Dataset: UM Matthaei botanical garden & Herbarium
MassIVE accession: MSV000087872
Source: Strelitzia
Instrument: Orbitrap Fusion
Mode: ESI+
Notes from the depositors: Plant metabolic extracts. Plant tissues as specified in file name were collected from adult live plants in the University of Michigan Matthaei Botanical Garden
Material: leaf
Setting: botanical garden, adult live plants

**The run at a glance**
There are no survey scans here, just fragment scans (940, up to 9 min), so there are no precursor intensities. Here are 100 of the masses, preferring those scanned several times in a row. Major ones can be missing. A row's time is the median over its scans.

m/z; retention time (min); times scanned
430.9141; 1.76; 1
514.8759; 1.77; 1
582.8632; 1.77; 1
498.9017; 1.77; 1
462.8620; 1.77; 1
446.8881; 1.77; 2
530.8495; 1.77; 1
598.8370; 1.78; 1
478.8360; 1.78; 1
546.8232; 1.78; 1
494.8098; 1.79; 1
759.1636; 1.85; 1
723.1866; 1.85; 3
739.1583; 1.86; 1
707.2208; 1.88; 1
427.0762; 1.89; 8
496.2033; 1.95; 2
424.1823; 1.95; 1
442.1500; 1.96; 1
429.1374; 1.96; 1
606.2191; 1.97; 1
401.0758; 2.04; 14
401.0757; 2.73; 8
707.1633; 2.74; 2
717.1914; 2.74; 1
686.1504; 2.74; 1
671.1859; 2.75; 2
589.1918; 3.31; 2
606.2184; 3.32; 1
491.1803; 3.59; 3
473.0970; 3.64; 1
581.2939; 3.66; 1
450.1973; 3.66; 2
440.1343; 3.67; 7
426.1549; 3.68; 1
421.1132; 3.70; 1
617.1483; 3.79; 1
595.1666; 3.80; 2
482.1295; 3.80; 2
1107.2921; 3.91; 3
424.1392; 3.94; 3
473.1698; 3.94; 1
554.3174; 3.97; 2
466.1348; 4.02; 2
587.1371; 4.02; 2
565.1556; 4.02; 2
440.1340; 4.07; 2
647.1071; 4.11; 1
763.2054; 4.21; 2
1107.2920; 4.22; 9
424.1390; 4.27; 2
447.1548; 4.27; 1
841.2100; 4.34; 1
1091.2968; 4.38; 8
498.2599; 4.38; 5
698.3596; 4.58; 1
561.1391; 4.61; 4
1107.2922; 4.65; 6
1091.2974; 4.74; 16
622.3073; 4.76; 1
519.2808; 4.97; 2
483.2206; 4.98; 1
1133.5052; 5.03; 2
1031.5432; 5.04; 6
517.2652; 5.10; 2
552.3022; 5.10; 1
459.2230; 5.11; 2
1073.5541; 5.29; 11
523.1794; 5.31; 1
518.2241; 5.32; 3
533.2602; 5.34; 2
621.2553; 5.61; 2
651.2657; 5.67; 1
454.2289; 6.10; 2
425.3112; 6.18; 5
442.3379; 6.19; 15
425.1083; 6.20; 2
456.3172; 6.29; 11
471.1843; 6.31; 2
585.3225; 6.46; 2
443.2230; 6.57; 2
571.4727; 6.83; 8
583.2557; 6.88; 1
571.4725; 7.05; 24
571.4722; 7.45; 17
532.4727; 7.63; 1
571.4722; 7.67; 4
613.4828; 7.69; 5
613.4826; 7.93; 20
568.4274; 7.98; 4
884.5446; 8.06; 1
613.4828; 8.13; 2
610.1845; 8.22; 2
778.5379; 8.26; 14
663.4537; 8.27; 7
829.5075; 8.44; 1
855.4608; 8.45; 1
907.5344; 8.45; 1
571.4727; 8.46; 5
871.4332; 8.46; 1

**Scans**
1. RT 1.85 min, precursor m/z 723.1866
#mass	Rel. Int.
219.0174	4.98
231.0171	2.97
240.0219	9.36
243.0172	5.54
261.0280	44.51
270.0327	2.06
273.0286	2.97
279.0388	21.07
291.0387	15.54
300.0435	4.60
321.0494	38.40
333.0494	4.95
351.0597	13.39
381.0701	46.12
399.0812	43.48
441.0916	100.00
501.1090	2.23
C23H39N4O20S+ fits the precursor's mass; [M+H]+ of C23H38N4O20S. Structure not assigned.

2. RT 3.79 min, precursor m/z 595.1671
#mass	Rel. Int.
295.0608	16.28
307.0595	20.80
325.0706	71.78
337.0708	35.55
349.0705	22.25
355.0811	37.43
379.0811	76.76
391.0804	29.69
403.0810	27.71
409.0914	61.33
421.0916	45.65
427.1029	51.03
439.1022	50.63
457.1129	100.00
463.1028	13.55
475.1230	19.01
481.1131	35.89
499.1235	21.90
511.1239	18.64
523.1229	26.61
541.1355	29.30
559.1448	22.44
Vicenin 2, C27H30O15, [M+H]+, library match (level 2). SMILES O=c1cc(-c2ccc(O)cc2)oc2c(C3OC(CO)C(O)C(O)C3O)c(O)c(C3OC(CO)C(O)C(O)C3O)c(O)c12. Belongs to Flavonoids.
Peaks: 295.0608 C17H11O5+; 307.0595 C18H11O5+; 325.0706 C18H13O6+; 337.0708 C19H13O6+; 355.0811 C19H15O7+; 427.1029 C22H19O9+; 457.1129 C23H21O10+; 463.1028 C25H19O9+; 481.1131 C25H21O10+; 499.1235 C25H23O11+; 511.1239 C26H23O11+; 523.1229 C27H23O11+; 541.1355 C27H25O12+ loss of 3 H2O; 559.1448 C27H27O13+ loss of 2 H2O

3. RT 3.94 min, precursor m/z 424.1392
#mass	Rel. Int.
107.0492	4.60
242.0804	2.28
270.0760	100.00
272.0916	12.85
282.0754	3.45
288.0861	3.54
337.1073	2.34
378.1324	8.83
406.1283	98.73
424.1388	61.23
Likely formula C23H21NO7 ([M+H]+, ion C23H22NO7+).
Peaks: 107.0492 C7H7O+; 270.0760 C15H12NO4+; 272.0916 C15H14NO4+; 378.1324 C22H20NO5+ loss of CH2O2; 406.1283 C23H20NO6+ loss of H2O; 424.1388 C23H22NO7+ (precursor)

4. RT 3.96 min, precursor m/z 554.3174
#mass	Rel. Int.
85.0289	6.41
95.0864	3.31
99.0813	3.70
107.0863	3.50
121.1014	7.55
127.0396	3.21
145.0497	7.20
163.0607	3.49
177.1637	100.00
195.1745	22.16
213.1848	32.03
Likely formula C25H44O12 ([M+NH4]+, ion C25H48NO12+).
Peaks: 85.0289 C4H5O2+; 121.1014 C9H13+; 145.0497 C6H9O4+; 177.1637 C13H21+; 195.1745 C13H23O+; 213.1848 C13H25O2+

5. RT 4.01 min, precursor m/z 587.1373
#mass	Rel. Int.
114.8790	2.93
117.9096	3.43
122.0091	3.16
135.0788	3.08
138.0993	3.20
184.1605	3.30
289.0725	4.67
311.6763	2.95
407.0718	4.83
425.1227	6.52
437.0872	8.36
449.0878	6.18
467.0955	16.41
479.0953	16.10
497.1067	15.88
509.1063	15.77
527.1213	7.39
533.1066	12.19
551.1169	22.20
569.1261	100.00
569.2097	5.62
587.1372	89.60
[M+Na]+ of C26H28O14; best candidate, uncertain: Schaftoside, O=c1cc(-c2ccc(O)cc2)oc2c(C3OCC(O)C(O)C3O)c(O)c(C3OC(CO)C(O)C(O)C3O)c(O)c12. Class: Flavonoids.
Chance of each structure for C26H28O14 [M+Na]+: Schaftoside, O=c1cc(-c2ccc(O)cc2)oc2c(C3OCC(O)C(O)C3O)c(O)c(C3OC(CO)C(O)C(O)C3O)c(O)c12: 61%; Isoschaftoside, O=c1cc(-c2ccc(O)cc2)oc2c(C3OC(CO)C(O)C(O)C3O)c(O)c(C3OCC(O)C(O)C3O)c(O)c12: 11%; COc1ccc(-c2cc(=O)c3c(O)c(C4OCC(O)C(O)C4O)c(O)c(C4OCC(O)C(O)C4O)c3o2)cc1O: 3%; not listed: 25%
Peaks: 437.0872 C23H17O9+; 449.0878 C24H17O9+; 527.1213 C26H23O12+; 569.1261 C26H26NaO13+ loss of H2O; 587.1372 C26H28NaO14+ (precursor)

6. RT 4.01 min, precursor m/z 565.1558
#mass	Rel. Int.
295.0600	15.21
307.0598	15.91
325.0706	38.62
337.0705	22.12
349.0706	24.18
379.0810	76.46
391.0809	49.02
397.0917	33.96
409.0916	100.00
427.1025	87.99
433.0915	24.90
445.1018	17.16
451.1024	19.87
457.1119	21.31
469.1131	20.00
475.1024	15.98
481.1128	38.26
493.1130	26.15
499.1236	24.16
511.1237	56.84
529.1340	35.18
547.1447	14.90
Elutes with scan 5, and the two masses fit one molecule, C26H28O14, as [M+Na]+ there and [M+H]+ here. Without that clue: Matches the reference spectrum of Isoschaftoside. Formula C26H28O14, ion [M+H]+, structure O=c1cc(-c2ccc(O)cc2)oc2c(C3OC(CO)C(O)C(O)C3O)c(O)c(C3OCC(O)C(O)C3O)c(O)c12. Class: Flavonoids.
Peaks: 295.0600 C17H11O5+; 307.0598 C18H11O5+; 325.0706 C18H13O6+; 337.0705 C19H13O6+; 397.0917 C21H17O8+; 427.1025 C22H19O9+; 433.0915 C24H17O8+; 451.1024 C24H19O9+; 457.1119 C23H21O10+; 469.1131 C24H21O10+; 475.1024 C26H19O9+; 481.1128 C25H21O10+; 493.1130 C26H21O10+; 499.1236 C25H23O11+; 511.1237 C26H23O11+ loss of 3 H2O; 529.1340 C26H25O12+ loss of 2 H2O

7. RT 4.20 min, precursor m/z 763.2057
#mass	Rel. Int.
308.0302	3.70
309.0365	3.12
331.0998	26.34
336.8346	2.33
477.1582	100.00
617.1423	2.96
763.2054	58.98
Clitorin, CC1OC(OCC2OC(Oc3c(-c4ccc(O)cc4)oc4cc(O)cc(O)c4c3=O)C(OC3OC(C)C(O)C(O)C3O)C(O)C2O)C(O)C(O)C1O or a close isomer (C33H40O19, [M+Na]+). Class: Flavonoids.
Chance of each structure for C33H40O19 [M+Na]+: Clitorin, CC1OC(OCC2OC(Oc3c(-c4ccc(O)cc4)oc4cc(O)cc(O)c4c3=O)C(OC3OC(C)C(O)C(O)C3O)C(O)C2O)C(O)C(O)C1O: 22%; CC1OC(OCC2OC(Oc3c(-c4ccc(O)cc4)oc4cc(O)cc(O)c4c3=O)C(O)C(OC3OC(C)C(O)C(O)C3O)C2O)C(O)C(O)C1O: 9%; not listed: 69%
Peaks: 331.0998 C12H20NaO9+; 477.1582 C18H30NaO13+; 763.2054 C33H40NaO19+ (precursor)

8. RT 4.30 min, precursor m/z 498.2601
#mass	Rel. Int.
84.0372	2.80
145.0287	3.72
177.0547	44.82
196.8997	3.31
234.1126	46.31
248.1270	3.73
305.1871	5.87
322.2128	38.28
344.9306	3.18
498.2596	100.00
Di-feruloyl-spermidine, C27H35N3O6, [M+H]+, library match (level 2). SMILES COc1cc(C=CC(=O)NCCCCNCCCNC(=O)C=Cc2ccc(O)c(OC)c2)ccc1O. Compound class: Benzenoids > Phenols.
Peaks: 145.0287 C9H5O2+; 177.0547 C10H9O3+ feruloyl acylium; 234.1126 C13H16NO3+; 305.1871 C17H25N2O3+; 322.2128 C17H28N3O3+; 498.2596 C27H36N3O6+ (precursor)

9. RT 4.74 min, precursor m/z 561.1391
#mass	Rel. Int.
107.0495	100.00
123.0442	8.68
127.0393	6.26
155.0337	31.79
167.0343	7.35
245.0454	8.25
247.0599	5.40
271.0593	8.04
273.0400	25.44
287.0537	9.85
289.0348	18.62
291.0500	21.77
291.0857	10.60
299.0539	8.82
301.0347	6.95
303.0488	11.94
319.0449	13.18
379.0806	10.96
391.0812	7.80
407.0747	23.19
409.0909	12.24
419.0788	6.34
Likely formula C30H24O11 ([M+H]+, ion C30H25O11+).
Peaks: 107.0495 C7H7O+; 123.0442 C7H7O2+; 127.0393 C6H7O3+; 155.0337 C7H7O4+; 167.0343 C8H7O4+; 245.0454 C13H9O5+; 247.0599 C13H11O5+; 271.0593 C15H11O5+; 273.0400 C14H9O6+; 289.0348 C14H9O7+; 291.0500 C14H11O7+; 291.0857 C15H15O6+; 299.0539 C16H11O6+; 301.0347 C15H9O7+; 303.0488 C15H11O7+; 319.0449 C15H11O8+; 379.0806 C21H15O7+; 391.0812 C22H15O7+; 407.0747 C22H15O8+; 409.0909 C22H17O8+

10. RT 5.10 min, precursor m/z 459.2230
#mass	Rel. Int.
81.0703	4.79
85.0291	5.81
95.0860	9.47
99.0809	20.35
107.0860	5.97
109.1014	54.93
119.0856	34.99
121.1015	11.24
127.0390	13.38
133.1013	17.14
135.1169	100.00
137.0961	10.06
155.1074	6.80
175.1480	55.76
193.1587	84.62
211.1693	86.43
Tentatively CC1=CC(=O)CC(C)(C)C1CCC(C)OC1OC(COC(=O)CC(=O)O)C(O)C(O)C1O or a related isomer (C22H34O10, [M+H]+). Class: Fatty Acyls.
Peaks: 81.0703 C6H9+; 85.0291 C4H5O2+; 95.0860 C7H11+; 99.0809 C6H11O+; 107.0860 C8H11+; 109.1014 C8H13+; 119.0856 C9H11+; 121.1015 C9H13+; 127.0390 C6H7O3+; 133.1013 C10H13+; 135.1169 C10H15+; 137.0961 C9H13O+; 155.1074 C9H15O2+; 175.1480 C13H19+; 193.1587 C13H21O+; 211.1693 C13H23O2+

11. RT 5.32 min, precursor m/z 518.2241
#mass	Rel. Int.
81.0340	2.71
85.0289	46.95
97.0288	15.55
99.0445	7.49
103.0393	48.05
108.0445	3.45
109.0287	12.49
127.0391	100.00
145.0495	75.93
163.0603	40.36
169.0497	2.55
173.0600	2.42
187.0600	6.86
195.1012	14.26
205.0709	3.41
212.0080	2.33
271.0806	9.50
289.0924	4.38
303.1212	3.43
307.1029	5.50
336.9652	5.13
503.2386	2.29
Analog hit: 2-(hydroxymethyl)-6-[[3,4,5-trihydroxy-6-(4-prop-2-enylphenoxy)oxan-2-yl]methoxy]oxane-3,4,5-triol | C=CCc1ccc(OC2OC(COC3OC(CO)C(O)C(O)C3O)C(O)C(O)C2O)cc1 | [M+NH4]+ | delta +42.0106 | +C2H2O. So [M+NH4]+ of C23H32O12. The scaffold is a hypothesis.
Peaks: 81.0340 C5H5O+; 85.0289 C4H5O2+; 97.0288 C5H5O2+; 99.0445 C5H7O2+; 103.0393 C4H7O3+; 109.0287 C6H5O2+; 127.0391 C6H7O3+; 145.0495 C6H9O4+; 163.0603 C6H11O5+; 169.0497 C8H9O4+; 187.0600 C8H11O5+; 205.0709 C8H13O6+; 271.0806 C12H15O7+; 289.0924 C12H17O8+

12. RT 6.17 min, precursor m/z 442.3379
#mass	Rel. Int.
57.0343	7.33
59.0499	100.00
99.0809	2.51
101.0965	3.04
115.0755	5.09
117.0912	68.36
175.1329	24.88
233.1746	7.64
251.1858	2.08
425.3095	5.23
Likely PPG (7), CC(O)COC(C)COC(C)COC(C)COC(C)COC(C)COC(C)CO (C21H44O8, [M+NH4]+). Class: Organooxygen compounds.
Chance of each structure for C21H44O8 [M+NH4]+: PPG (7), CC(O)COC(C)COC(C)COC(C)COC(C)COC(C)COC(C)CO: 86%; CC(O)COCC(C)OCC(C)OCC(C)OCC(C)OCC(C)OCC(C)O: 3%; not listed: 11%
Peaks: 57.0343 C3H5O+; 59.0499 C3H7O+; 115.0755 C6H11O2+; 117.0912 C6H13O2+; 175.1329 C9H19O3+; 233.1746 C12H25O4+; 425.3095 C21H45O8+ loss of NH3

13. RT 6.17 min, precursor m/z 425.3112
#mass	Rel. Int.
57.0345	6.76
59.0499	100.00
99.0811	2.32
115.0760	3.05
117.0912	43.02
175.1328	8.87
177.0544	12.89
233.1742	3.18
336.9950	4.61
Appears at about the same time as scan 12, and together they fit one molecule, C21H44O8, as [M+NH4]+ there and [M+H]+ here. Putatively PPG (7) (C21H44O8, [M+H]+): CC(O)COC(C)COC(C)COC(C)COC(C)COC(C)COC(C)CO Stereochemistry is not determined. Compound class: Organic oxygen compounds > Organooxygen compounds.
Peaks: 57.0345 C3H5O+; 59.0499 C3H7O+; 99.0811 C6H11O+; 115.0760 C6H11O2+; 117.0912 C6H13O2+; 175.1328 C9H19O3+; 233.1742 C12H25O4+

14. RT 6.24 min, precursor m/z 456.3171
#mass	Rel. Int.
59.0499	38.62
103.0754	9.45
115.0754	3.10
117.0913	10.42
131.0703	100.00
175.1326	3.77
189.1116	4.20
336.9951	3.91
Likely formula C21H42O9 ([M+NH4]+, ion C21H46NO9+). Class: Organooxygen compounds.
Chance of each structure for C21H42O9 [M+NH4]+: CC(O)COC(C)COC(C)COC(C)COC(C)COC(C)COC(C)C(=O)O (in silico): 15%; CC(O)COC(C)COC(C)COC(C)COC(C)COC(C)COCCC(=O)O: 5%; not listed: 80%
Peaks: 59.0499 C3H7O+; 103.0754 C5H11O2+; 117.0913 C6H13O2+; 131.0703 C6H11O3+; 189.1116 C9H17O4+

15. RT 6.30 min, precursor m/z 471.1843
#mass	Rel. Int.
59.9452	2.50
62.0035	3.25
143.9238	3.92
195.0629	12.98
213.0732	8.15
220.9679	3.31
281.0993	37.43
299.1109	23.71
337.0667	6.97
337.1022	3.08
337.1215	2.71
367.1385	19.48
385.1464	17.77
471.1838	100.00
Likely CC(O)CC(=O)OC(C)CC(=O)OC(C)CC(=O)OC(C)CC(=O)OC(C)CC(=O)O (C20H32O11, [M+Na]+). Class: Carboxylic acids and derivatives.
Chance of each structure for C20H32O11 [M+Na]+: CC(O)CC(=O)OC(C)CC(=O)OC(C)CC(=O)OC(C)CC(=O)OC(C)CC(=O)O: 77%; not listed: 23%
Peaks: 195.0629 C8H12NaO4+; 213.0732 C8H14NaO5+; 281.0993 C12H18NaO6+; 299.1109 C12H20NaO7+; 385.1464 C16H26NaO9+ loss of C4H6O2; 471.1838 C20H32NaO11+ (precursor)

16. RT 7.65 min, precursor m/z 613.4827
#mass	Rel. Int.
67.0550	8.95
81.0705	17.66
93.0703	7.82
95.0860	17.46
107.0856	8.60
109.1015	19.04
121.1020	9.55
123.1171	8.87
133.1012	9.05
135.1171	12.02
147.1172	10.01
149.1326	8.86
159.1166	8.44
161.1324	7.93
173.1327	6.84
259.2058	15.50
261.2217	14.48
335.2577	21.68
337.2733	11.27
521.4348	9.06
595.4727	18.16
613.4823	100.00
Likely formula C39H64O5 ([M+H]+, ion C39H65O5+). Class: Glycerolipids.
Peaks: 67.0550 C5H7+; 81.0705 C6H9+; 93.0703 C7H9+; 95.0860 C7H11+; 107.0856 C8H11+; 109.1015 C8H13+; 121.1020 C9H13+; 123.1171 C9H15+; 133.1012 C10H13+; 135.1171 C10H15+; 147.1172 C11H15+; 149.1326 C11H17+; 159.1166 C12H15+; 161.1324 C12H17+; 173.1327 C13H17+; 259.2058 C18H27O+; 261.2217 C18H29O+; 335.2577 C21H35O3+; 337.2733 C21H37O3+; 521.4348 C36H57O2+ loss of C3H8O3; 595.4727 C39H63O4+ loss of H2O; 613.4823 C39H65O5+ (precursor)

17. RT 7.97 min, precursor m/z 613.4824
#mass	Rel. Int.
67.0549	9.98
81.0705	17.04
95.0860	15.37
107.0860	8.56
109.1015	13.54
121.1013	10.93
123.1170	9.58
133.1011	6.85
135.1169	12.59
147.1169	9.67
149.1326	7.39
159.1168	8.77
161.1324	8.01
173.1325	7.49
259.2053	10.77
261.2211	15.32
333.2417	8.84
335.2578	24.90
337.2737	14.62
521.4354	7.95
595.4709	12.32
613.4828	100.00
Likely formula C39H64O5 ([M+H]+, ion C39H65O5+). Class: Glycerolipids.
Peaks: 67.0549 C5H7+; 81.0705 C6H9+; 95.0860 C7H11+; 107.0860 C8H11+; 109.1015 C8H13+; 121.1013 C9H13+; 123.1170 C9H15+; 133.1011 C10H13+; 135.1169 C10H15+; 147.1169 C11H15+; 149.1326 C11H17+; 159.1168 C12H15+; 161.1324 C12H17+; 173.1325 C13H17+; 259.2053 C18H27O+; 261.2211 C18H29O+; 333.2417 C21H33O3+; 335.2578 C21H35O3+; 337.2737 C21H37O3+; 521.4354 C36H57O2+ loss of C3H8O3; 595.4709 C39H63O4+ loss of H2O; 613.4828 C39H65O5+ (precursor)

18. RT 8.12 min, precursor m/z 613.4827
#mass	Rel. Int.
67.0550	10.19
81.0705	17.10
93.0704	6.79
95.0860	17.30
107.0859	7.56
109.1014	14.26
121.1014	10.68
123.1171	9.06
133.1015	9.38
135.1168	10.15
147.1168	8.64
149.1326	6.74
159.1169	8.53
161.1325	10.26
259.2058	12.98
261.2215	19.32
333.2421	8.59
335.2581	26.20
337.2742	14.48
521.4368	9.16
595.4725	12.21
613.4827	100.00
Likely formula C39H64O5 ([M+H]+, ion C39H65O5+). Class: Glycerolipids.
Peaks: 67.0550 C5H7+; 81.0705 C6H9+; 93.0704 C7H9+; 95.0860 C7H11+; 107.0859 C8H11+; 109.1014 C8H13+; 121.1014 C9H13+; 123.1171 C9H15+; 133.1015 C10H13+; 135.1168 C10H15+; 147.1168 C11H15+; 149.1326 C11H17+; 159.1169 C12H15+; 161.1325 C12H17+; 259.2058 C18H27O+; 261.2215 C18H29O+; 333.2421 C21H33O3+; 335.2581 C21H35O3+; 337.2742 C21H37O3+; 521.4368 C36H57O2+ loss of C3H8O3; 595.4725 C39H63O4+ loss of H2O; 613.4827 C39H65O5+ (precursor)

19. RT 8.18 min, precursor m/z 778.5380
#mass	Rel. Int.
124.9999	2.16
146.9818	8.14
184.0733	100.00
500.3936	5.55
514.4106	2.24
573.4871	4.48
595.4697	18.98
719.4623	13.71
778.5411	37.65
Lipid PC 36:6 (C44H76NO8P, [M+H]+); chains and positions are not fixed.
Peaks: 184.0733 C5H15NO4P+; 573.4871 C37H65O4+; 719.4623 C41H68O8P+ loss of C3H9N; 778.5411 C44H77NO8P+ (precursor)

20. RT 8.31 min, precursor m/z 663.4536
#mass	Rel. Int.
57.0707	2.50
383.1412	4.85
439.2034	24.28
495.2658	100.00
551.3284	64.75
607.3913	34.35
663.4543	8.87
C42H63O4P, seen as [M+H]+. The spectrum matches Tris(2,4-di-tert-butylphenyl)phosphate, CC(C)(C)c1ccc(OP(=O)(Oc2ccc(C(C)(C)C)cc2C(C)(C)C)Oc2ccc(C(C)(C)C)cc2C(C)(C)C)c(C(C)(C)C)c1 (MSI level 2). Class: Organic acids and derivatives > Organic phosphoric acids and derivatives.
Peaks: 383.1412 C22H24O4P+; 439.2034 C26H32O4P+; 495.2658 C30H40O4P+; 551.3284 C34H48O4P+; 607.3913 C38H56O4P+ loss of C4H8; 663.4543 C42H64O4P+ (precursor)

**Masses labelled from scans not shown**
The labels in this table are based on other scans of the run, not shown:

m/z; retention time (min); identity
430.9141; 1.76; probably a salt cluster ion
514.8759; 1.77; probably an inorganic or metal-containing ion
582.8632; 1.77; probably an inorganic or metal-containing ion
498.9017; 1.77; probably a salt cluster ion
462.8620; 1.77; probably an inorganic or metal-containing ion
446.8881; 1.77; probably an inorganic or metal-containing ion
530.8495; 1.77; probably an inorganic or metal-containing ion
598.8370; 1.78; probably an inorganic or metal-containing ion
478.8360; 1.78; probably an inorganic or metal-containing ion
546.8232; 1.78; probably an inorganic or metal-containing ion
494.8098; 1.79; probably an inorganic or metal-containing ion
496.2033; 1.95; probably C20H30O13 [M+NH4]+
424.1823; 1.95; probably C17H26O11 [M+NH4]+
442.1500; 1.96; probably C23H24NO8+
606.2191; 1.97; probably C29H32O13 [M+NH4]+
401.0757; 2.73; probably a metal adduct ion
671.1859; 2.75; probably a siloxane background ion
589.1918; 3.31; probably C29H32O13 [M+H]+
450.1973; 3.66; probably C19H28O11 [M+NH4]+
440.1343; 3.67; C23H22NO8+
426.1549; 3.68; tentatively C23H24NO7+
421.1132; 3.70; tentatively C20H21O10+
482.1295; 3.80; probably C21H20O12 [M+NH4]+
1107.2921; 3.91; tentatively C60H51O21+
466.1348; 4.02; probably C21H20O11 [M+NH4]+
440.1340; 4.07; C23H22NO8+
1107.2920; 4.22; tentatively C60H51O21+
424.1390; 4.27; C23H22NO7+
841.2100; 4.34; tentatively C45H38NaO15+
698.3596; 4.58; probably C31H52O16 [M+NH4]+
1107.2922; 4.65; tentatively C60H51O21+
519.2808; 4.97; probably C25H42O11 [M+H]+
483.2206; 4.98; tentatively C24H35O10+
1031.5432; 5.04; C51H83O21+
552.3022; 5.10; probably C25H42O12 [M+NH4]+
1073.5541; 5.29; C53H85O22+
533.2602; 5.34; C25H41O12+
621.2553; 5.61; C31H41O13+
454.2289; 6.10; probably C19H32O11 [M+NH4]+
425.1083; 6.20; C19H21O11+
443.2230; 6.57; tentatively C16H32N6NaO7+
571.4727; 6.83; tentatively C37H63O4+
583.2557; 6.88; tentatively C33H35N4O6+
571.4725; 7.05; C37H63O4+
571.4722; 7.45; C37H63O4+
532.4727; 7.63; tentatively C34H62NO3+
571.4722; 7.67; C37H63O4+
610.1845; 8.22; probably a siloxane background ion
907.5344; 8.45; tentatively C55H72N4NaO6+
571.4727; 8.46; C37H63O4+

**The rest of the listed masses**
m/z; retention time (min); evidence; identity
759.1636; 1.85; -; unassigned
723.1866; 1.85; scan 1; probably C23H38N4O20S [M+H]+
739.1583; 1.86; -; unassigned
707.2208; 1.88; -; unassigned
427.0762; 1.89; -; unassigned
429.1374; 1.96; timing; probably [M+Na]+ of the molecule that gives 424.1823 (C17H26O11)
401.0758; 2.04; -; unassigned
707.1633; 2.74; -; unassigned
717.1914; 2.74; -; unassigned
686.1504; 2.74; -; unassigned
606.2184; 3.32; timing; probably [M+NH4]+ of the molecule that gives 589.1918 (C29H32O13)
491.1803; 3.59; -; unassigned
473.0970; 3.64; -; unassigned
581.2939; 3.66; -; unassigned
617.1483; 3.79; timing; probably [M+Na]+ of the molecule that gives 595.1666 (putatively Vicenin 2)
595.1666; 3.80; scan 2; putatively Vicenin 2, C27H30O15 [M+H]+
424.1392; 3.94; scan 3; probably C23H21NO7 [M+H]+
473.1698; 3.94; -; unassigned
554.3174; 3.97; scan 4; probably C25H44O12 [M+NH4]+
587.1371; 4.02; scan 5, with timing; tentatively Schaftoside, C26H28O14 [M+Na]+, though it may just be [M+Na]+ of the molecule that gives 565.1556 (putatively Isoschaftoside)
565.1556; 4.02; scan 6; putatively Isoschaftoside, C26H28O14 [M+H]+
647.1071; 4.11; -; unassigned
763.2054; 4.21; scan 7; Clitorin or an isomer, C33H40O19 [M+Na]+
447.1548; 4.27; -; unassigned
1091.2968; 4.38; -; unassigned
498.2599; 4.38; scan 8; putatively Di-feruloyl-spermidine, C27H35N3O6 [M+H]+
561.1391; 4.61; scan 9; probably C30H24O11 [M+H]+
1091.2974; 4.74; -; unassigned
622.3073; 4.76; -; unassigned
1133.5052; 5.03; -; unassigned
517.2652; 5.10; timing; probably [M+H-H2O]+ of the molecule that gives 552.3022 (C25H42O12)
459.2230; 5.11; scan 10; tentatively CC1=CC(=O)CC(C)(C)C1CCC(C)OC1OC(COC(=O)CC(=O)O)C(O)C(O)C1O or an isomer, C22H34O10 [M+H]+
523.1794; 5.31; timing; probably [M+Na]+ of the molecule that gives 518.2241 (C23H32O12)
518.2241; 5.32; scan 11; probably C23H32O12 [M+NH4]+
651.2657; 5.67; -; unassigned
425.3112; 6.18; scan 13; putatively PPG (7), C21H44O8 [M+H]+, usually a lab contaminant
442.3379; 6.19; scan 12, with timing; probably [M+NH4]+ of the molecule that gives 425.3112 (putatively PPG (7)), usually a lab contaminant
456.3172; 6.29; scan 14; probably C21H42O9 [M+NH4]+
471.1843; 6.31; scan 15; likely CC(O)CC(=O)OC(C)CC(=O)OC(C)CC(=O)OC(C)CC(=O)OC(C)CC(=O)O, C20H32O11 [M+Na]+
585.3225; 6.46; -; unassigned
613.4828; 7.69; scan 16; probably C39H64O5 [M+H]+
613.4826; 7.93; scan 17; probably C39H64O5 [M+H]+
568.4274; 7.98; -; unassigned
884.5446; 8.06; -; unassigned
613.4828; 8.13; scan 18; probably C39H64O5 [M+H]+
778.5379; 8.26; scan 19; PC 36:6, C44H76NO8P [M+H]+
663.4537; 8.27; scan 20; putatively Tris(2,4-di-tert-butylphenyl)phosphate, C42H63O4P [M+H]+, usually a lab contaminant
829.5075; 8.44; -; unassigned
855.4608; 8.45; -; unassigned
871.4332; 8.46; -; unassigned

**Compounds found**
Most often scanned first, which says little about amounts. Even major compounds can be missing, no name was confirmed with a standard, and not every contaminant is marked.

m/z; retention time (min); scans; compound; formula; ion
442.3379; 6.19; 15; putatively PPG (7), usually a lab contaminant; C21H44O8; probably [M+NH4]+
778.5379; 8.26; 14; PC 36:6; C44H76NO8P; [M+H]+
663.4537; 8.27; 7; putatively Tris(2,4-di-tert-butylphenyl)phosphate, usually a lab contaminant; C42H63O4P; [M+H]+
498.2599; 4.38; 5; putatively Di-feruloyl-spermidine; C27H35N3O6; [M+H]+
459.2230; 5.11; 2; tentatively CC1=CC(=O)CC(C)(C)C1CCC(C)OC1OC(COC(=O)CC(=O)O)C(O)C(O)C1O or an isomer; C22H34O10; [M+H]+
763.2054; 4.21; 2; Clitorin or an isomer; C33H40O19; [M+Na]+
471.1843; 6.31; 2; likely CC(O)CC(=O)OC(C)CC(=O)OC(C)CC(=O)OC(C)CC(=O)OC(C)CC(=O)O; C20H32O11; [M+Na]+
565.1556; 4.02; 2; putatively Isoschaftoside; C26H28O14; [M+H]+
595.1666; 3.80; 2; putatively Vicenin 2; C27H30O15; [M+H]+